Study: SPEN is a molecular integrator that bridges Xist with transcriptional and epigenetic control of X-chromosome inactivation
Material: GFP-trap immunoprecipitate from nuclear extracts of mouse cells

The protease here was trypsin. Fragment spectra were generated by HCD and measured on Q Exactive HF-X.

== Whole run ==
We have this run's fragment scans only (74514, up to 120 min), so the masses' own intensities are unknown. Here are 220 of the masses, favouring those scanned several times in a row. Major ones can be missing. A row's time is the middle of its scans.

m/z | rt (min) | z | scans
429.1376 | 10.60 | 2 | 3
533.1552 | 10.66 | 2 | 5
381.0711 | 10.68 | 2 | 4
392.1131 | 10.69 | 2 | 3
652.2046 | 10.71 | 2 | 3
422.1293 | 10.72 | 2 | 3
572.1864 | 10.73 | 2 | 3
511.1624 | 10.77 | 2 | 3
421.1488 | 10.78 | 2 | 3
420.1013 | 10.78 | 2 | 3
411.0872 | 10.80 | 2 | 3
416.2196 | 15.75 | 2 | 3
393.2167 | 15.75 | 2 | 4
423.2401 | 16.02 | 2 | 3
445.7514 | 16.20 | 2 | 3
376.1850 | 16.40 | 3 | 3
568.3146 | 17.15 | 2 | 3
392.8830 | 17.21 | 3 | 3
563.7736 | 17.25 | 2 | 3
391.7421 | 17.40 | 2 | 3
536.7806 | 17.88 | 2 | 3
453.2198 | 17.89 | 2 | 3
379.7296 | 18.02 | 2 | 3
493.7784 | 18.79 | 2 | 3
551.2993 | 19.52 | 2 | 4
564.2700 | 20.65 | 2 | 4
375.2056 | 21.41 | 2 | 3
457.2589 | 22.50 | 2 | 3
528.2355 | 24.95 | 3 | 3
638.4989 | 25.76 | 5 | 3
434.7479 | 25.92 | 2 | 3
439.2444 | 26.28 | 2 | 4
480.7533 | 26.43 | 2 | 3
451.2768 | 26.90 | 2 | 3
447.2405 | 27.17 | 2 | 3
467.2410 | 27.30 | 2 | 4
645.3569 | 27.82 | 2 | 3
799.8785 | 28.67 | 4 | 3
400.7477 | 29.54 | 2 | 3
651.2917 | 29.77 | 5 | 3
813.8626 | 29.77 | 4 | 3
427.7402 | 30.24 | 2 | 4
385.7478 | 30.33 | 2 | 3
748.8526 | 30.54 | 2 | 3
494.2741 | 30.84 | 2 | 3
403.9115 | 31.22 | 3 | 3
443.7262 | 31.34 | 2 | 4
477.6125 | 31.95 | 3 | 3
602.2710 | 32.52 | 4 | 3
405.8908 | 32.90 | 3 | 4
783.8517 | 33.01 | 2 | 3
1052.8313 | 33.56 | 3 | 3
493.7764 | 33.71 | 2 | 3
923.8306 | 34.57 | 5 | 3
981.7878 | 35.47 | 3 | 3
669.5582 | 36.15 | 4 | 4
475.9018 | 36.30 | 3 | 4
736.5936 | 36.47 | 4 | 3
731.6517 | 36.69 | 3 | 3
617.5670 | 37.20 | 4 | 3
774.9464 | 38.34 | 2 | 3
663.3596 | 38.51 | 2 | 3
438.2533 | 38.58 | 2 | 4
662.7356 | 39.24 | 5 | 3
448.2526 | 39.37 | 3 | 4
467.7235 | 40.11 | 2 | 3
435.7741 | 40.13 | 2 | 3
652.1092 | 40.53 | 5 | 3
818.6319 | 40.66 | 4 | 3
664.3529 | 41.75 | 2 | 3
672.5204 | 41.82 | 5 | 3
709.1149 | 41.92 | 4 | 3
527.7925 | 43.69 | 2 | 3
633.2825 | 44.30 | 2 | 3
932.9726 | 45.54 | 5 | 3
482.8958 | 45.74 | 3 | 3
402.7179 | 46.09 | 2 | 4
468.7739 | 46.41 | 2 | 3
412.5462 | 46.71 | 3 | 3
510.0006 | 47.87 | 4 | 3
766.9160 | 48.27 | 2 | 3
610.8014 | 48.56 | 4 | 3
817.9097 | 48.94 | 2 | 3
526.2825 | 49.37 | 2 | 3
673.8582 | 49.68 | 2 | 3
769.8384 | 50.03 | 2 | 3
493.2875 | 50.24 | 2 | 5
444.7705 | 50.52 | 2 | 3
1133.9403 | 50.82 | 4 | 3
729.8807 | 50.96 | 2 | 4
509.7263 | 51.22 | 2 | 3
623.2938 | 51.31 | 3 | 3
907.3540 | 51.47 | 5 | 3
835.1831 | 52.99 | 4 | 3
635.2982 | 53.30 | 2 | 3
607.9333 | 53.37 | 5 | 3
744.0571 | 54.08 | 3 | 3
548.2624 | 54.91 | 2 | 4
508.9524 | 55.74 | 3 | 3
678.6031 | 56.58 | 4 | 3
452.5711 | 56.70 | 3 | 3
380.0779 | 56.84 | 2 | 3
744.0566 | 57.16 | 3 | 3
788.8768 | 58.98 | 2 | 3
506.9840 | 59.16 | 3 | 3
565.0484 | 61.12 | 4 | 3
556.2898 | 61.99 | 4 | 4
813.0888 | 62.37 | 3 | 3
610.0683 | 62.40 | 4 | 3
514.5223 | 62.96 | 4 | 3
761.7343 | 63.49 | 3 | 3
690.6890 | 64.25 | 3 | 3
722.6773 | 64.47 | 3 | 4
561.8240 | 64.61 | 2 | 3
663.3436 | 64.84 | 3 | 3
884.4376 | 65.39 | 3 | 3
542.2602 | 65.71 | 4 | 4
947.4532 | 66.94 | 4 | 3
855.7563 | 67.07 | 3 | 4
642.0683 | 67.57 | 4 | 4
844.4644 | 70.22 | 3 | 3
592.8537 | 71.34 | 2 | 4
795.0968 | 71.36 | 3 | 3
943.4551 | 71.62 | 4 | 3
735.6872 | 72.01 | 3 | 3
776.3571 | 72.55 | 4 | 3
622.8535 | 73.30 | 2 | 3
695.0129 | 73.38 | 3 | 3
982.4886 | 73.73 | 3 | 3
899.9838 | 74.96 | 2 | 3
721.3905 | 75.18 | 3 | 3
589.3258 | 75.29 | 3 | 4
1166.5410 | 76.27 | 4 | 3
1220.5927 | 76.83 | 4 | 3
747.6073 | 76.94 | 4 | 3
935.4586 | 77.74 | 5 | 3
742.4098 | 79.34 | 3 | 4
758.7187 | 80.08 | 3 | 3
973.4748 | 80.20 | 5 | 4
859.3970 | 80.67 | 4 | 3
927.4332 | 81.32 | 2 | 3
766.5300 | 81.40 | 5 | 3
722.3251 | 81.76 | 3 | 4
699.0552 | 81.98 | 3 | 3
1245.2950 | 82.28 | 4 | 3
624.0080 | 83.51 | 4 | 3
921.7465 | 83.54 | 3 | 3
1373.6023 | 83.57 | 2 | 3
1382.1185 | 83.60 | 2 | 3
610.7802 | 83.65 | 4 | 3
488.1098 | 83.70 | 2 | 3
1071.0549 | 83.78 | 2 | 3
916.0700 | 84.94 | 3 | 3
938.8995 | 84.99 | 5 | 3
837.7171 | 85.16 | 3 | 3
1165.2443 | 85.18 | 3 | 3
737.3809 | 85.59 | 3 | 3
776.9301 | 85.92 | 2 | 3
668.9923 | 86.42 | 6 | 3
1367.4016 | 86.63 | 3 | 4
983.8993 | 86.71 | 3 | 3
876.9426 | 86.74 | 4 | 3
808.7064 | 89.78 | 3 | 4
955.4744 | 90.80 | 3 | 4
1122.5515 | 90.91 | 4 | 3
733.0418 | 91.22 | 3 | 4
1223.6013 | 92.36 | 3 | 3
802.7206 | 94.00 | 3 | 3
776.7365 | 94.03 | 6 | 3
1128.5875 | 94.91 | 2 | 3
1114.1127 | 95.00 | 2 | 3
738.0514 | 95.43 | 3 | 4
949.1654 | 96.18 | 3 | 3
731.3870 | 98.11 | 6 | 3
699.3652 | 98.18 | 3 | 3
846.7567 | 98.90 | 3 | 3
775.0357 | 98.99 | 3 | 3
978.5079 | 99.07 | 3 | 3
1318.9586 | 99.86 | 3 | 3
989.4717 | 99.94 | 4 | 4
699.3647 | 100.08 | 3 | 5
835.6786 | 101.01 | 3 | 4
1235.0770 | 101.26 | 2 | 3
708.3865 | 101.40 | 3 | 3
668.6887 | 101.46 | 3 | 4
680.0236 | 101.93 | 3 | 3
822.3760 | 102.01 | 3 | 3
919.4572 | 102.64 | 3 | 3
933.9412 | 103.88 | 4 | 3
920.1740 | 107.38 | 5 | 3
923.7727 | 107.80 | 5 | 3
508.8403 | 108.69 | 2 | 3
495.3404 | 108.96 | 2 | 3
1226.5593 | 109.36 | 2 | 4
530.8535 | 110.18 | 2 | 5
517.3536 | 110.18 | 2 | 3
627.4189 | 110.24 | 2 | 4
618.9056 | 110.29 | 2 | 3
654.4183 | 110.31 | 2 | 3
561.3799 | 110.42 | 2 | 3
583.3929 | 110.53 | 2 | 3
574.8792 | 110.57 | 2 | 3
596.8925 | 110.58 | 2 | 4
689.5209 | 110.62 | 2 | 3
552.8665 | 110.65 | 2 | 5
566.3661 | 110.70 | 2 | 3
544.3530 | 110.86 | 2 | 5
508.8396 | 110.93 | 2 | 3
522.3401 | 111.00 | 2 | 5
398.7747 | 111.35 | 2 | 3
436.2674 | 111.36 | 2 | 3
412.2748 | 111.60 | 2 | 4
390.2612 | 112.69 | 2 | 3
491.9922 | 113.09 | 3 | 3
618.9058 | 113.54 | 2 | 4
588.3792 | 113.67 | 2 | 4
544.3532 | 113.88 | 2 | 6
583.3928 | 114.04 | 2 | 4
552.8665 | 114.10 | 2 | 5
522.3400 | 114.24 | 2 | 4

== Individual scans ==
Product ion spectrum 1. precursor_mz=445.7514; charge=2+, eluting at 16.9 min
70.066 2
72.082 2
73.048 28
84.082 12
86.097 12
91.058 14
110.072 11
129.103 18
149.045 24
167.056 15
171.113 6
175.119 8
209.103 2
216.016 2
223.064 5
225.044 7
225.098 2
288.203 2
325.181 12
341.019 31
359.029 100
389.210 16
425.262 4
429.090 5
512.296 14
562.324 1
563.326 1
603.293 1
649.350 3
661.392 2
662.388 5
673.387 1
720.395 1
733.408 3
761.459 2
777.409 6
Top candidate: IGAHSHIR (almost certain, 99%)
Protein: RuvB-like 2 (Ruvbl2, Q9WTM5)
Fragment ions: 175.119 = y1; 288.203 = y2; 425.262 = y3; 512.296 = y4; 649.350 = y5; 325.181 = y5^2; 720.395 = y6; 777.409 = y7; 389.210 = y7^2; 171.113 = b2; 86.097 = imm. L/I; 110.072 = imm. H

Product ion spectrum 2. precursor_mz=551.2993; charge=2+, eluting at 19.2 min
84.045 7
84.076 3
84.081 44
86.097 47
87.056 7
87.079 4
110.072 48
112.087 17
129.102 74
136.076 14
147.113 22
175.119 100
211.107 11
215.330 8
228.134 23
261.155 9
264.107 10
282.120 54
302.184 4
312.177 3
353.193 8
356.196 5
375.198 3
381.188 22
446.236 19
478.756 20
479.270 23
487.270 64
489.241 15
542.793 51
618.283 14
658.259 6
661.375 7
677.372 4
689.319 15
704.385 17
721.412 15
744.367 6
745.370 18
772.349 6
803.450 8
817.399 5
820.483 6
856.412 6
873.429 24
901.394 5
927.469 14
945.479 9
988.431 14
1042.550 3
Top candidate: GSHVFTAARR (highly likely, 90%)
Protein: Lupus La protein homolog (Ssb, P32067)
Fragment ions: 175.119 = y1; 721.412 = y6; 820.483 = y7; 479.270 = y8^2; 282.120 = b3; 381.188 = b4; 927.469 = b9; 704.385 = y6-NH3; 803.450 = y7-NH3; 264.107 = b3-H2O; 353.193 = a4; 542.793 = precursor-NH3^2; 110.072 = imm. H; 112.087 = imm. R-NH3

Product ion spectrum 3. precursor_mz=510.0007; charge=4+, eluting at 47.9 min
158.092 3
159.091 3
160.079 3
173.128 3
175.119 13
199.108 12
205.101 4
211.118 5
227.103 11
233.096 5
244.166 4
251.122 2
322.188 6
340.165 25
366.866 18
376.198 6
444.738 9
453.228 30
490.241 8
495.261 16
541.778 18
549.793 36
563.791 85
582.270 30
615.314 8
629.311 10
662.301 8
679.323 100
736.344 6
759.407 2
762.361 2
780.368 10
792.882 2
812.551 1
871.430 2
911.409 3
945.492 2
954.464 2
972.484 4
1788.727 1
Top candidate: ARFDRLETHMTPEMFR (almost certain, 99%)
Protein: ATP-dependent RNA helicase A (Dhx9, O70133)
Fragment ions: 175.119 = y1; 322.188 = y2; 453.228 = y3; 582.270 = y4; 679.323 = y5; 340.165 = y5^2; 780.368 = y6; 911.409 = y7; 490.241 = b4; 444.738 = b7^2; 495.261 = b8^2; 563.791 = b9^2; 376.198 = b9^3; 629.311 = b10^2; 792.882 = b13^2; 158.092 = y1-NH3; 662.301 = y5-NH3; 762.361 = y6-H2O; 211.118 = b2-NH3; 972.484 = b8-NH3; 199.108 = internal-TP; 205.101 = internal-MT-CO; 227.103 = internal-PE; 233.096 = internal-MT

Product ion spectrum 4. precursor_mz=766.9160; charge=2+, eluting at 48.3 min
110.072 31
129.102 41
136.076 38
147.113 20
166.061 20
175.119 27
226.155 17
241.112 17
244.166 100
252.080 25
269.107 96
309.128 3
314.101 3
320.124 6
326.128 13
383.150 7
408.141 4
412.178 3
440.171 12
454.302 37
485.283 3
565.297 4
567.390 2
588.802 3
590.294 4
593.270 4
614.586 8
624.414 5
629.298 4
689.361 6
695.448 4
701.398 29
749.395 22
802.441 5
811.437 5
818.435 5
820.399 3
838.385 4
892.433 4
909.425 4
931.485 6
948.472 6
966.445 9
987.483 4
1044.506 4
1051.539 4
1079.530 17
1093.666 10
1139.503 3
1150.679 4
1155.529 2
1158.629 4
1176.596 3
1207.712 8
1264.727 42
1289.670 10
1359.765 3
Top candidate: MHGGGPTVTAGLPLPK (almost certain, 99%)
Protein: C-1-tetrahydrofolate synthase, cytoplasmic (Mthfd1, Q922D8)
Fragment ions: 147.113 = y1; 244.166 = y2; 454.302 = y4; 567.390 = y5; 624.414 = y6; 695.448 = y7; 1093.666 = y11; 1150.679 = y12; 1207.712 = y13; 1264.727 = y14; 701.398 = y15^2; 269.107 = b2; 326.128 = b3; 383.150 = b4; 440.171 = b5; 838.385 = b9; 909.425 = b10; 966.445 = b11; 1079.530 = b12; 1176.596 = b13; 588.802 = b13^2; 1289.670 = b14; 129.102 = y1-H2O; 226.155 = y2-H2O; 241.112 = a2; 412.178 = a5; 1051.539 = a12; 110.072 = imm. H

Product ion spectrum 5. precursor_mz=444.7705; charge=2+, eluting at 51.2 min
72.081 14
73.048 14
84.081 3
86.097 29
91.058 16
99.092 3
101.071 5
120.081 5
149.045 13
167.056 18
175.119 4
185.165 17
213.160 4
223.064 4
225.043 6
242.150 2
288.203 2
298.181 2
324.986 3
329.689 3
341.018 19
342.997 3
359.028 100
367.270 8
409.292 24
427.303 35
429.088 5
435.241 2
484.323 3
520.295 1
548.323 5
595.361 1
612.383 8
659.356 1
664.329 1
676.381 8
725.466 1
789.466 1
Top candidate: VLQLM[Oxidation]LR (almost certain, 99%)
Protein: DNA replication licensing factor MCM5 (Mcm5, P49718)
Fragment ions: 175.119 = y1; 288.203 = y2; 435.241 = y3; 548.323 = y4; 676.381 = y5; 789.466 = y6; 213.160 = b2; 484.323 = y4-CH4SO; 612.383 = y5-CH4SO; 659.356 = y5-NH3; 725.466 = y6-CH4SO; 185.165 = a2; 72.081 = imm. V; 86.097 = imm. L/I; 101.071 = imm. Q

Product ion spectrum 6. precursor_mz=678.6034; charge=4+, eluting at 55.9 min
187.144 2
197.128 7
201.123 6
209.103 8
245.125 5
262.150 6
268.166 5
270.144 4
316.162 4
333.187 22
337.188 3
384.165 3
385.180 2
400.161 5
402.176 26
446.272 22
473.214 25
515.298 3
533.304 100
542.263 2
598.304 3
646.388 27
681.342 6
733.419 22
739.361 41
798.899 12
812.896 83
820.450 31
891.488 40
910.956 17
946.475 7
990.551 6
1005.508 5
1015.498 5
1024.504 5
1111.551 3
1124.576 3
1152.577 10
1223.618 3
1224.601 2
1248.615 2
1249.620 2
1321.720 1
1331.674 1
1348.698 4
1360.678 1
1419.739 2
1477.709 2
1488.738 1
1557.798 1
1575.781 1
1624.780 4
Top candidate: TYHAPAQQLTHTQFPVASSISLASR (almost certain, 99%)
Protein: Msx2-interacting protein (Spen, Q62504)
Fragment ions: 262.150 = y2; 333.187 = y3; 446.272 = y4; 533.304 = y5; 646.388 = y6; 733.419 = y7; 820.450 = y8; 891.488 = y9; 990.551 = y10; 402.176 = b3; 473.214 = b4; 385.180 = b7^2; 1111.551 = b10; 1248.615 = b11; 1477.709 = b13; 739.361 = b13^2; 1624.780 = b14; 812.896 = b14^2; 542.263 = b14^3; 910.956 = b16^2; 946.475 = b17^2; 245.125 = y2-NH3; 316.162 = y3-NH3; 384.165 = b3-H2O; 1024.504 = b19-H2O^2; 197.128 = internal-PV; 201.123 = internal-SI; 209.103 = internal-HA; 268.166 = internal-PVA; 1249.620 = b11 isotope

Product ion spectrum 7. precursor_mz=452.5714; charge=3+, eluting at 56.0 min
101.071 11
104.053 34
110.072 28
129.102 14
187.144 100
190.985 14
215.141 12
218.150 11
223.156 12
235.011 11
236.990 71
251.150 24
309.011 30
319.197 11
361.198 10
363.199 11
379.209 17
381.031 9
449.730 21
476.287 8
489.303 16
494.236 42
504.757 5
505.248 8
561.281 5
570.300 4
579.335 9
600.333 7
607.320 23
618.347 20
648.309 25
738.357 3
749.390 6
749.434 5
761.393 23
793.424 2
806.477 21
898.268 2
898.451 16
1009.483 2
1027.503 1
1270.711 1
Top candidate: HLQDLMEGLTAK (almost certain, 99%)
Protein: DNA topoisomerase 1 (Top1, Q04750) (or a close relative)
Fragment ions: 218.150 = y2; 319.197 = y3; 489.303 = y5; 618.347 = y6; 749.390 = y7; 251.150 = b2; 379.209 = b3; 494.236 = b4; 607.320 = b5; 738.357 = b6; 129.102 = y1-H2O; 600.333 = y6-H2O; 361.198 = b3-H2O; 223.156 = a2; 101.071 = imm. Q; 104.053 = imm. M; 110.072 = imm. H
Another precursor seems to contribute: TILQHLSEAWR, charge 3, m/z 451.91; its peaks: 561.281 = y4; 648.309 = y5; 761.393 = y6; 898.451 = y7

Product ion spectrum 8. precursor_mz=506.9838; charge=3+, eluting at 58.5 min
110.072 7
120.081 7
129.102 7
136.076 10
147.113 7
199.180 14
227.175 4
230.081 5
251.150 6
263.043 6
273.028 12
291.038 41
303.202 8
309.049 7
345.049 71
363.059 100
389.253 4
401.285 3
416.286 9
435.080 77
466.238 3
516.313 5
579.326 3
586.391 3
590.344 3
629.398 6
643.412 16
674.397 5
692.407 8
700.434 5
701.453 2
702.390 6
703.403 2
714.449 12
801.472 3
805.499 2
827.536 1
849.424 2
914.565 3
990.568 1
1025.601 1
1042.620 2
Top candidate: LLIHQSLAGGIIGVK (almost certain, 99%)
Protein: Heterogeneous nuclear ribonucleoprotein K (Hnrnpk, P61979)
Fragment ions: 147.113 = y1; 303.202 = y3; 416.286 = y4; 586.391 = y6; 643.412 = y7; 714.449 = y8; 827.536 = y9; 914.565 = y10; 1042.620 = y11; 590.344 = y12^2; 227.175 = b2; 692.407 = b6; 990.568 = b10; 129.102 = y1-H2O; 1025.601 = y11-NH3; 674.397 = b6-H2O; 199.180 = a2; 466.238 = internal-IHQS; 110.072 = imm. H

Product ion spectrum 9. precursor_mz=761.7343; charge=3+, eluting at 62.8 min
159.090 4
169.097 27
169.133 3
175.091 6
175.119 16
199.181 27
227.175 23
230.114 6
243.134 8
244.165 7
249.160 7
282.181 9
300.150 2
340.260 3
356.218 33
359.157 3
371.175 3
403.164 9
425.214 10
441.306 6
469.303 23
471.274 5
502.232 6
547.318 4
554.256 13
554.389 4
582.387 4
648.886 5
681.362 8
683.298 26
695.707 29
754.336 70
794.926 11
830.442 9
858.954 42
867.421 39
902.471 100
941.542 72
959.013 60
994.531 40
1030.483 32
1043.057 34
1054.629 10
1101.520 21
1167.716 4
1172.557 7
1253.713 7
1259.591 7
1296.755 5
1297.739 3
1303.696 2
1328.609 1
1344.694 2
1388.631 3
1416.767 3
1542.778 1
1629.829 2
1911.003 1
Top candidate: IIKPTLTQESAAYIAEEYSR (almost certain, 99%)
Protein: DNA replication licensing factor MCM3 (Mcm3, P25206)
Fragment ions: 175.119 = y1; 425.214 = y3; 554.256 = y4; 683.298 = y5; 754.336 = y6; 867.421 = y7; 1030.483 = y8; 1101.520 = y9; 1172.557 = y10; 1259.591 = y11; 1388.631 = y12; 227.175 = b2; 1253.713 = b12; 1416.767 = b13; 169.133 = b3-H2O^2; 547.318 = b10-H2O^2; 199.181 = a2; 230.114 = internal-SAA; 359.157 = internal-TQE
Another precursor seems to contribute: LLELLPGKVLNGEK, charge 2, m/z 761.96; its peaks: 356.218 = b3; 469.303 = b4; 582.387 = b5; 941.542 = y9; 1054.629 = y10; 1167.716 = y11; 1296.755 = y12

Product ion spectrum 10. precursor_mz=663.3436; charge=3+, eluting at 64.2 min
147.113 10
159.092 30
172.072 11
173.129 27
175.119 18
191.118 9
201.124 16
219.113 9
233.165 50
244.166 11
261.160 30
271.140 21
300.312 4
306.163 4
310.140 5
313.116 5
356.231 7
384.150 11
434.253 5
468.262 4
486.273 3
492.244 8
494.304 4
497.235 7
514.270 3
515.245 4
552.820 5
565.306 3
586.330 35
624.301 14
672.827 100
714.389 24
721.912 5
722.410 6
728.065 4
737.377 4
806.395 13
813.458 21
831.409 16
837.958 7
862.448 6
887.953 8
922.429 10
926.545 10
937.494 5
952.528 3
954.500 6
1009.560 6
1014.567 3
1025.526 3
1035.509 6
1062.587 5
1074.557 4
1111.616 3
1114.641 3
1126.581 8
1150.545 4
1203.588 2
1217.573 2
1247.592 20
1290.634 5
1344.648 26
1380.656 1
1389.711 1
Top candidate: LFVGNLPPDITEEEMRK (almost certain, 99%)
Protein: Non-POU domain-containing octamer-binding protein (Nono, Q99K48)
Fragment ions: 147.113 = y1; 434.253 = y3; 922.429 = y7; 1035.509 = y8; 1150.545 = y9; 1247.592 = y10; 624.301 = y10^2; 1344.648 = y11; 672.827 = y11^2; 261.160 = b2; 806.395 = y14-NH3^2; 514.270 = b5-NH3; 233.165 = a2; 172.072 = internal-GN; 271.140 = internal-VGN; 310.140 = internal-PPD

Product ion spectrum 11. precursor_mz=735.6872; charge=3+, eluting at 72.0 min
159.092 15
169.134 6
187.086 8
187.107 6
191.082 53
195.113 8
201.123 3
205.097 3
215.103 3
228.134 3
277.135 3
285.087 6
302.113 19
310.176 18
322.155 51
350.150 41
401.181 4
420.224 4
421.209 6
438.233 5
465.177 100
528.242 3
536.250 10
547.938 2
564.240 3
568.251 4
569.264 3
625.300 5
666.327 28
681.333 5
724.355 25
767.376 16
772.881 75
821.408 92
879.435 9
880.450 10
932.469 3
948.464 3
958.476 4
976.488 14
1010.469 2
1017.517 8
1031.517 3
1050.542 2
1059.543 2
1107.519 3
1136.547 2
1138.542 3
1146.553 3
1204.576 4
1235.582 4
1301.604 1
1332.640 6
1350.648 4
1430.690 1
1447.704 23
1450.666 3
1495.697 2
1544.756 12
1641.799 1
Top candidate: YWDVPPPGFEHITPMQYK (almost certain, 99%)
Protein: Splicing factor U2AF 65 kDa subunit (U2af2, P26369)
Fragment ions: 310.176 = y2; 438.233 = y3; 666.327 = y5; 767.376 = y6; 1017.517 = y8; 1146.553 = y9; 1350.648 = y11; 1447.704 = y12; 724.355 = y12^2; 1544.756 = y13; 772.881 = y13^2; 1641.799 = y14; 821.408 = y14^2; 681.333 = y17^3; 350.150 = b2; 465.177 = b3; 564.240 = b4; 420.224 = y3-H2O; 421.209 = y3-NH3; 1332.640 = y11-H2O; 322.155 = a2; 536.250 = a4; 187.107 = internal-DV-CO; 195.113 = internal-PP; 205.097 = internal-GF; 215.103 = internal-DV; 302.113 = internal-WD; 401.181 = internal-WDV; 528.242 = internal-PPGFE; 568.251 = internal-PGFEH; 625.300 = internal-PPPGFE; 159.092 = imm. W

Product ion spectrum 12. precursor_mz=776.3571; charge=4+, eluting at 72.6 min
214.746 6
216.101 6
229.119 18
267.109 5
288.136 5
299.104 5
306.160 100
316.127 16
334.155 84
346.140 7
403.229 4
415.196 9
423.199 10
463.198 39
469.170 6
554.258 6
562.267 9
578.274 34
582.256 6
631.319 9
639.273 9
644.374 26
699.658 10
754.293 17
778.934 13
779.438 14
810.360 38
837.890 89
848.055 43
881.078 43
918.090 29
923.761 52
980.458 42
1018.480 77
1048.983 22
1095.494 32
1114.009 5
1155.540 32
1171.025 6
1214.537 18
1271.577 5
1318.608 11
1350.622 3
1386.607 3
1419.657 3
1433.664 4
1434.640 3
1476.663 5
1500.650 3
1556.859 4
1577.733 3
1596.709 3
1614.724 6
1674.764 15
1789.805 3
Top candidate: FWEVISDEHGIDPTGTYHGDSDLQLDR (almost certain, 99%)
Protein: Tubulin beta-5 chain (Tubb5, P99024)
Fragment ions: 403.229 = y3; 644.374 = y5; 1018.480 = y9; 1155.540 = y10; 578.274 = y10^2; 1318.608 = y11; 1419.657 = y12; 1476.663 = y13; 1577.733 = y14; 1674.764 = y15; 837.890 = y15^2; 1789.805 = y16; 980.458 = y18^2; 1048.983 = y19^2; 699.658 = y19^3; 1171.025 = y21^2; 1214.537 = y22^2; 923.761 = y25^3; 334.155 = b2; 463.198 = b3; 562.267 = b4; 306.160 = a2; 229.119 = internal-EV; 267.109 = internal-EH; 288.136 = internal-WE-CO; 316.127 = internal-WE; 415.196 = internal-WEV; 423.199 = internal-HGID; 469.170 = internal-SDEH

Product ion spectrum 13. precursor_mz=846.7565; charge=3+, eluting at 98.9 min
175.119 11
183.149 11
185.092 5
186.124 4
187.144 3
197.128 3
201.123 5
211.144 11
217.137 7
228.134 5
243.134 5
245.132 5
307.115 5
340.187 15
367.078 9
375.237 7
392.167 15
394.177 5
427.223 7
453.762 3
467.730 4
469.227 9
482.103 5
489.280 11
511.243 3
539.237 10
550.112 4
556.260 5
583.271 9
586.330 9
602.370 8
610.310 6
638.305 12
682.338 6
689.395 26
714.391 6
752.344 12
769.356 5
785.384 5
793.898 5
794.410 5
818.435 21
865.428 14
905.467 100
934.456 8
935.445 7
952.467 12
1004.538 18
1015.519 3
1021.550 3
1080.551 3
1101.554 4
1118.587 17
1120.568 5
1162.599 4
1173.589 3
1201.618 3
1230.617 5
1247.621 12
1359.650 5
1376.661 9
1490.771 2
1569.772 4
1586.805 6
Top candidate: MLM[Oxidation]FVNISPLEENVSESLNSLR (highly likely, 95%)
Protein: Kinesin-like protein KIFC1 (Kifc1, Q9QWT9)
Fragment ions: 175.119 = y1; 375.237 = y3; 489.280 = y4; 689.395 = y6; 818.435 = y7; 905.467 = y8; 1004.538 = y9; 1118.587 = y10; 1247.621 = y11; 1376.661 = y12; 1586.805 = y14; 793.898 = y14^2; 245.132 = b2; 392.167 = b3; 539.237 = b4; 638.305 = b5; 752.344 = b6; 865.428 = b7; 952.467 = b8; 1162.599 = b10; 1101.554 = y10-NH3; 1359.650 = y12-NH3; 1569.772 = y14-NH3; 785.384 = y14-NH3^2; 934.456 = b8-H2O; 935.445 = b8-NH3; 217.137 = a2; 511.243 = a4; 610.310 = a5; 183.149 = internal-PL-CO; 185.092 = internal-SP; 201.123 = internal-IS; 211.144 = internal-PL; 228.134 = internal-NI; 243.134 = internal-LE; 340.187 = internal-PLE; 394.177 = internal-M[Oxidation]FV; 469.227 = internal-PLEE; 583.271 = internal-PLEEN; 682.338 = internal-PLEENV

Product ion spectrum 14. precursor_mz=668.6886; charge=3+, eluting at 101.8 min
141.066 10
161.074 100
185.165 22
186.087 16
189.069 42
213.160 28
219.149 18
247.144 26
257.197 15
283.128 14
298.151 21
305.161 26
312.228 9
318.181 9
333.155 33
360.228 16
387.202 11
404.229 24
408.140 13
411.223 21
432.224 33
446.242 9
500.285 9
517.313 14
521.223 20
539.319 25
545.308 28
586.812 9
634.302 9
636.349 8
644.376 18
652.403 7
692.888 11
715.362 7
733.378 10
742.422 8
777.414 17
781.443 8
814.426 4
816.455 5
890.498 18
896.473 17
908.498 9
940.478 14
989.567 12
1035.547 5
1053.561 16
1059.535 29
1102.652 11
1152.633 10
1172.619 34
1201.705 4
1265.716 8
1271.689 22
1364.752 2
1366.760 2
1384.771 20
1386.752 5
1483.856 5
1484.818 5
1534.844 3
Top candidate: GMGGAFVLVLYDEIKKYT (almost certain, 99%)
Protein: ADP/ATP translocase 2 (Slc25a5, P51881)
Fragment ions: 283.128 = y2; 411.223 = y3; 539.319 = y4; 652.403 = y5; 781.443 = y6; 896.473 = y7; 1059.535 = y8; 1172.619 = y9; 586.812 = y9^2; 1271.689 = y10; 636.349 = y10^2; 1384.771 = y11; 692.888 = y11^2; 742.422 = y12^2; 908.498 = y16^2; 189.069 = b2; 1366.760 = y11-H2O; 715.362 = b8-H2O; 814.426 = b9-H2O; 161.074 = a2; 185.165 = internal-VL-CO; 186.087 = internal-GGA; 213.160 = internal-VL; 219.149 = internal-FV-CO; 247.144 = internal-FV; 257.197 = internal-KK; 312.228 = internal-VLV; 318.181 = internal-AFV; 333.155 = internal-GGAF; 360.228 = internal-FVL; 408.140 = internal-YDE; 521.223 = internal-LYDE

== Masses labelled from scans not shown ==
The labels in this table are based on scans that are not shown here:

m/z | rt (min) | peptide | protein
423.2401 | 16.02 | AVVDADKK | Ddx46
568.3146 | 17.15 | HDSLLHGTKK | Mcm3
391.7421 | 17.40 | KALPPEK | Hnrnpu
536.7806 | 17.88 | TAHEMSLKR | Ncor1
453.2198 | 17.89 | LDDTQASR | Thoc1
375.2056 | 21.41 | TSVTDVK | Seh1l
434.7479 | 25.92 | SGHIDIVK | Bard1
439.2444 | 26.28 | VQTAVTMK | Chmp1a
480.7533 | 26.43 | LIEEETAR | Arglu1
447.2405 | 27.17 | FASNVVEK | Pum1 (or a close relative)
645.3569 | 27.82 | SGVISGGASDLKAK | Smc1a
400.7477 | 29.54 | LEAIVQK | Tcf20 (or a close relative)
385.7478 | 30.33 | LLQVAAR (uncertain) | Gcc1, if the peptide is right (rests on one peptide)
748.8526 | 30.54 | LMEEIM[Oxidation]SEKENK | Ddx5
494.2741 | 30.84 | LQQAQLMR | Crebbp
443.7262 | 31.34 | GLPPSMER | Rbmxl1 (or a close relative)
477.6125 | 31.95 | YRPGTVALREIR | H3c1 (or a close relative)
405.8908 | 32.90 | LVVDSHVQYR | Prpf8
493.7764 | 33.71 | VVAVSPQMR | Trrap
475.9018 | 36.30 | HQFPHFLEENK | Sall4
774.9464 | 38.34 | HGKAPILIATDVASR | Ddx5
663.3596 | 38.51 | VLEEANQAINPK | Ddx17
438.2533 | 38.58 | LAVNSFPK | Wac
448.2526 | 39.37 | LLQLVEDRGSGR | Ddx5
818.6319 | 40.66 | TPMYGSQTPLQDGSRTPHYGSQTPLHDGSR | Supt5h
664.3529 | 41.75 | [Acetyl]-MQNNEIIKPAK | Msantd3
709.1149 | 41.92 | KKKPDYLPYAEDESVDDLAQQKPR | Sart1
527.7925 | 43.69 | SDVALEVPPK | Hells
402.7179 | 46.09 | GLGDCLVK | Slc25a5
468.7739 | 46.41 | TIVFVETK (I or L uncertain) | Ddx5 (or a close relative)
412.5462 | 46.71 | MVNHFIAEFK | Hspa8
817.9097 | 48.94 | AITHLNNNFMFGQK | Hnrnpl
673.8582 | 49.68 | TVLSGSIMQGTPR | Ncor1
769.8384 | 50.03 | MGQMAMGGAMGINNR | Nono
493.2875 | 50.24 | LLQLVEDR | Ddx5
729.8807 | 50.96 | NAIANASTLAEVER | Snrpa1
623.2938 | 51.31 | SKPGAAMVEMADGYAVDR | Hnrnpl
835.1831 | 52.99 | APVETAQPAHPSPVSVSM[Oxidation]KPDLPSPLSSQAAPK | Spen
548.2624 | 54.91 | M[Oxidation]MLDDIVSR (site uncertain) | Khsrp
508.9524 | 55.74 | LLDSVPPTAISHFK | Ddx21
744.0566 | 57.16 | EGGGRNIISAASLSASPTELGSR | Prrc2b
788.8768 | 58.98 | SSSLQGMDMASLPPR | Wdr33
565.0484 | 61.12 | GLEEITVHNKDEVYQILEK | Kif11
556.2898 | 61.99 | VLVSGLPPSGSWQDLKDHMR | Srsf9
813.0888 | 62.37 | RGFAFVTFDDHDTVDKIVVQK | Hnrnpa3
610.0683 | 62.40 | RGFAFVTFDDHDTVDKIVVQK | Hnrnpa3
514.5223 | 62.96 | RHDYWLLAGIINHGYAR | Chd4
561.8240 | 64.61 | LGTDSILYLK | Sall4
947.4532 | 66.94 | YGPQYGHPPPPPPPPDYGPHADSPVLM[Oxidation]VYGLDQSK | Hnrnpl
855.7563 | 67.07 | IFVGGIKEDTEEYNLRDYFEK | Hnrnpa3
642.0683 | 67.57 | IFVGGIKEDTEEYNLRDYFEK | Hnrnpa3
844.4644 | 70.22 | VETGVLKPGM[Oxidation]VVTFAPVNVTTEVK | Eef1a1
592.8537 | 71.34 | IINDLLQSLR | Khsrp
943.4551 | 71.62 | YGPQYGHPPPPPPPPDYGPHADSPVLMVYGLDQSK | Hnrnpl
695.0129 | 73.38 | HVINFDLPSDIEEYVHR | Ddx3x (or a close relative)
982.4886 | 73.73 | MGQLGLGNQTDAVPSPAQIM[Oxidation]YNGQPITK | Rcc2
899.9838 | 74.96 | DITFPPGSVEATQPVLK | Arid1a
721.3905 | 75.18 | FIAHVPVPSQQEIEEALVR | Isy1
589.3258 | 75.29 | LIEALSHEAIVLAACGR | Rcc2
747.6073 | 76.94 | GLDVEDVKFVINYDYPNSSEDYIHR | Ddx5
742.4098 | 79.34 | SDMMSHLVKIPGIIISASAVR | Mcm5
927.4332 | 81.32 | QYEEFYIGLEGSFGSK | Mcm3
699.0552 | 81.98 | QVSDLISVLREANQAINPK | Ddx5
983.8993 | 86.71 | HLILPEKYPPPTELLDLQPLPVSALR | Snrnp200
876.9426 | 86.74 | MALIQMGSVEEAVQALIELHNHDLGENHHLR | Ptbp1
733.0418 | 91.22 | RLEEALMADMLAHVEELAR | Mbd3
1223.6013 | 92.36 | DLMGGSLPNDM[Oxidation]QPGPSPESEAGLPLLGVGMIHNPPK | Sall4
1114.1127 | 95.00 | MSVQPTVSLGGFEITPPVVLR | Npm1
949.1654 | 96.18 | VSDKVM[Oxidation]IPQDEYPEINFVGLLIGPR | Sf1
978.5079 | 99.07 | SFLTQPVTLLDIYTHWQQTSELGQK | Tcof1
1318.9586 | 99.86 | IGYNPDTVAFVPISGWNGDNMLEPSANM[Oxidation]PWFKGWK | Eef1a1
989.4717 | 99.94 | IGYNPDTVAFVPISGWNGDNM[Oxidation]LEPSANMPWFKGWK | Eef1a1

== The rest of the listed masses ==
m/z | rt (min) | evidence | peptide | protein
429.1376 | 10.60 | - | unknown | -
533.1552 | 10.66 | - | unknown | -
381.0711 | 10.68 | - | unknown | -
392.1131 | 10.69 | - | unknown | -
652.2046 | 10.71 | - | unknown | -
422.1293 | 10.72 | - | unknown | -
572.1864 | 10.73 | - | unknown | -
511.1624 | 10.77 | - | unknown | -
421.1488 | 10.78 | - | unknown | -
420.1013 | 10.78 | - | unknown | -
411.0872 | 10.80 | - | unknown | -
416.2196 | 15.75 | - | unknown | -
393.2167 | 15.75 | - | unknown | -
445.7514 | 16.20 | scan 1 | IGAHSHIR | Ruvbl2
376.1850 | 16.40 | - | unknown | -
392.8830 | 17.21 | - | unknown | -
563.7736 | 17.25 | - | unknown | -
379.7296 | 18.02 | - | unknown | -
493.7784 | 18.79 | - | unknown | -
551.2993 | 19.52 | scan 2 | GSHVFTAARR | Ssb
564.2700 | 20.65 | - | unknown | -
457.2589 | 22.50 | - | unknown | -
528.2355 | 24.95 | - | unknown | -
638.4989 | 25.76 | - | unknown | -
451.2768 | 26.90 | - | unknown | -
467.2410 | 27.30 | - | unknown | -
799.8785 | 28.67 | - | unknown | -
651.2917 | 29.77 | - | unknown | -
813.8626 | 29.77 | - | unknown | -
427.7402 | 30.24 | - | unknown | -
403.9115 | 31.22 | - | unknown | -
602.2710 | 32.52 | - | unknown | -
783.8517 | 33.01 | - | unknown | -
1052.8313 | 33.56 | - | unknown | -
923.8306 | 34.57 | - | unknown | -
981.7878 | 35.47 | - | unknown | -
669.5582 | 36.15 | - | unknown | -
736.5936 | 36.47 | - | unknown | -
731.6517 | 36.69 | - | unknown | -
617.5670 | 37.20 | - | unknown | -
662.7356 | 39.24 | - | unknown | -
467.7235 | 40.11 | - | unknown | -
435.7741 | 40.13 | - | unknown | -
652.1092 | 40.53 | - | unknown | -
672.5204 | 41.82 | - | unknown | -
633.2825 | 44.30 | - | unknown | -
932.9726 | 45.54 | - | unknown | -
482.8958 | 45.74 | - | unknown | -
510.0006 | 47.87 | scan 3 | ARFDRLETHMTPEMFR | Dhx9
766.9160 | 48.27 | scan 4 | MHGGGPTVTAGLPLPK | Mthfd1
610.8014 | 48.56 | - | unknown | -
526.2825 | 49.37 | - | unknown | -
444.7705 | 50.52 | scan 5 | VLQLM[Oxidation]LR | Mcm5
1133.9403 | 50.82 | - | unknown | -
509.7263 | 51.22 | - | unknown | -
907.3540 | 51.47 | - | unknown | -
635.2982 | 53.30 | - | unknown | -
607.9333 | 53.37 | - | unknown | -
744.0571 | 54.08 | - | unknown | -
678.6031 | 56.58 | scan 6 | TYHAPAQQLTHTQFPVASSISLASR | Spen
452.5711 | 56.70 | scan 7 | HLQDLMEGLTAK | Top1 (or a close relative)
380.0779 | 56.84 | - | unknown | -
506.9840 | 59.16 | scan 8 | LLIHQSLAGGIIGVK | Hnrnpk
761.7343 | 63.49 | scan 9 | IIKPTLTQESAAYIAEEYSR | Mcm3
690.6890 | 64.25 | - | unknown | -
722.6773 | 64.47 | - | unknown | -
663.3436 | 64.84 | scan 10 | LFVGNLPPDITEEEMRK | Nono
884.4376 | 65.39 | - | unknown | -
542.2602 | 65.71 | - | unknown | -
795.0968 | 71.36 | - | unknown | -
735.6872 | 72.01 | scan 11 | YWDVPPPGFEHITPMQYK | U2af2
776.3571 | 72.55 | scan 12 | FWEVISDEHGIDPTGTYHGDSDLQLDR | Tubb5
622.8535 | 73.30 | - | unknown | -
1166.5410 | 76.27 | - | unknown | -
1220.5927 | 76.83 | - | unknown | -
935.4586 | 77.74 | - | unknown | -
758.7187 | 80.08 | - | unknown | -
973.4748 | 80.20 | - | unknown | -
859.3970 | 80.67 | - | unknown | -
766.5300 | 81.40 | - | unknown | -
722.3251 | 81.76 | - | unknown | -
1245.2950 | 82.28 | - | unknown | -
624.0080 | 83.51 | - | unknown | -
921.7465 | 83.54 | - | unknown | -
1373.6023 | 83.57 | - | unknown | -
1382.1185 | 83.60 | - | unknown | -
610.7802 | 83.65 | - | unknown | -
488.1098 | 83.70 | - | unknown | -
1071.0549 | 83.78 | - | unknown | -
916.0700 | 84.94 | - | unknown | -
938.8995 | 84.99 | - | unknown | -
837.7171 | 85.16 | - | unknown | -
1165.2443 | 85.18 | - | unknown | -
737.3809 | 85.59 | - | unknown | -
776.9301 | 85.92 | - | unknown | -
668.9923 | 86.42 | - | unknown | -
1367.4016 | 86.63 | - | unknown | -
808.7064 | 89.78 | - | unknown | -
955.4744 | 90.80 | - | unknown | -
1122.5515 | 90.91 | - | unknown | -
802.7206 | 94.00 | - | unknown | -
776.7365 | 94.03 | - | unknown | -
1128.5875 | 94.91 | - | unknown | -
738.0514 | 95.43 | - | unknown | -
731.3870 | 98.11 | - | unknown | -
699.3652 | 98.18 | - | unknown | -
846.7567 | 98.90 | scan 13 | MLM[Oxidation]FVNISPLEENVSESLNSLR | Kifc1
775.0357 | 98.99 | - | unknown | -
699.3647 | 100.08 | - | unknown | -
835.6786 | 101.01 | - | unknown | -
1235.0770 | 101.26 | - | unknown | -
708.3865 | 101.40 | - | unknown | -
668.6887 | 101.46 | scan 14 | GMGGAFVLVLYDEIKKYT | Slc25a5
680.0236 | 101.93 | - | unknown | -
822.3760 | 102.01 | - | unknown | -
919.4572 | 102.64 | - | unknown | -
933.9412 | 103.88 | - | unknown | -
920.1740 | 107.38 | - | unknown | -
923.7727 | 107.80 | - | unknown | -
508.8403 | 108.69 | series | likely an ethoxylated polymer, in a series with steps of C2H4O | -
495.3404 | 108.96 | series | likely an ethoxylated polymer, in a series with steps of C2H4O | -
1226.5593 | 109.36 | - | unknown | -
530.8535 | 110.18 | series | likely an ethoxylated polymer, in a series with steps of C2H4O | -
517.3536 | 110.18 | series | likely an ethoxylated polymer, in a series with steps of C2H4O | -
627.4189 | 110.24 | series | likely an ethoxylated polymer, in a series with steps of C2H4O | -
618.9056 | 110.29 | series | likely an ethoxylated polymer, in a series with steps of C2H4O | -
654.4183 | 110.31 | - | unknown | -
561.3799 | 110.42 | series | likely an ethoxylated polymer, in a series with steps of C2H4O | -
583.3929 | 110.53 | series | likely an ethoxylated polymer, in a series with steps of C2H4O | -
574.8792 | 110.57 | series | likely an ethoxylated polymer, in a series with steps of C2H4O | -
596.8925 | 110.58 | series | likely an ethoxylated polymer, in a series with steps of C2H4O | -
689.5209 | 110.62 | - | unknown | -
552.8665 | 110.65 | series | likely an ethoxylated polymer, in a series with steps of C2H4O | -
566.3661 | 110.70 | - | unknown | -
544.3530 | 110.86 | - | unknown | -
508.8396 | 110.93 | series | likely an ethoxylated polymer, in a series with steps of C2H4O | -
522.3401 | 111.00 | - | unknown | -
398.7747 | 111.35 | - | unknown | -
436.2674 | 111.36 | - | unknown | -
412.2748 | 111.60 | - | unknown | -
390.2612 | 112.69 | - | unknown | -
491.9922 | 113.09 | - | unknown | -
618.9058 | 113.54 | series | likely an ethoxylated polymer, in a series with steps of C2H4O | -
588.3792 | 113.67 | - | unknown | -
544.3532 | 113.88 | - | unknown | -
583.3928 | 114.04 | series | likely an ethoxylated polymer, in a series with steps of C2H4O | -
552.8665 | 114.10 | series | likely an ethoxylated polymer, in a series with steps of C2H4O | -
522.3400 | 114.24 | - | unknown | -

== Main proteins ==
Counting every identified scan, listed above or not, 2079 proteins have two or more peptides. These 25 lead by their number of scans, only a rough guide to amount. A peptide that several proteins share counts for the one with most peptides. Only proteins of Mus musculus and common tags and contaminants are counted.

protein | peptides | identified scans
Nuclear receptor corepressor 1 (Ncor1, Q60974) | 158 | 305
Nuclear receptor corepressor 2 (Ncor2, Q9WU42) | 153 | 272
Heterogeneous nuclear ribonucleoprotein L (Hnrnpl, Q8R081) | 70 | 252
Probable ATP-dependent RNA helicase DDX5 (Ddx5, Q61656) | 80 | 229
Elongation factor 1-alpha 1 (Eef1a1, P10126) | 48 | 228
ATP-dependent RNA helicase DDX3X (Ddx3x, Q62167) | 92 | 222
Sal-like protein 4 (Sall4, Q8BX22) | 76 | 188
Splicing factor, proline- and glutamine-rich (Sfpq, Q8VIJ6) | 81 | 176
ADP/ATP translocase 2 (Slc25a5, P51881) | 52 | 176
Heterogeneous nuclear ribonucleoprotein H (Hnrnph1, O35737) | 41 | 159
Non-POU domain-containing octamer-binding protein (Nono, Q99K48) | 60 | 156
E3 SUMO-protein ligase RanBP2 (Ranbp2, Q9ERU9) | 110 | 152
Chromodomain-helicase-DNA-binding protein 4 (Chd4, Q6PDQ2) | 90 | 144
U5 small nuclear ribonucleoprotein 200 kDa helicase (Snrnp200, Q6P4T2) | 92 | 143
Msx2-interacting protein (Spen, Q62504) | 64 | 137
Zinc finger protein 609 (Znf609, Q8BZ47) | 66 | 133
Treacle protein (Tcof1, O08784) | 79 | 132
DNA replication licensing factor MCM3 (Mcm3, P25206) | 70 | 130
DNA topoisomerase 1 (Top1, Q04750) | 70 | 130
Transcription factor 20 (Tcf20, Q9EPQ8) | 77 | 127
Heterogeneous nuclear ribonucleoprotein U (Hnrnpu, Q8VEK3) | 59 | 125
Heterogeneous nuclear ribonucleoprotein A3 (Hnrnpa3, Q8BG05) | 40 | 122
Protein RCC2 (Rcc2, Q8BK67) | 51 | 118
Pre-mRNA-processing-splicing factor 8 (Prpf8, Q99PV0) | 84 | 116
DNA replication licensing factor MCM5 (Mcm5, P49718) | 65 | 113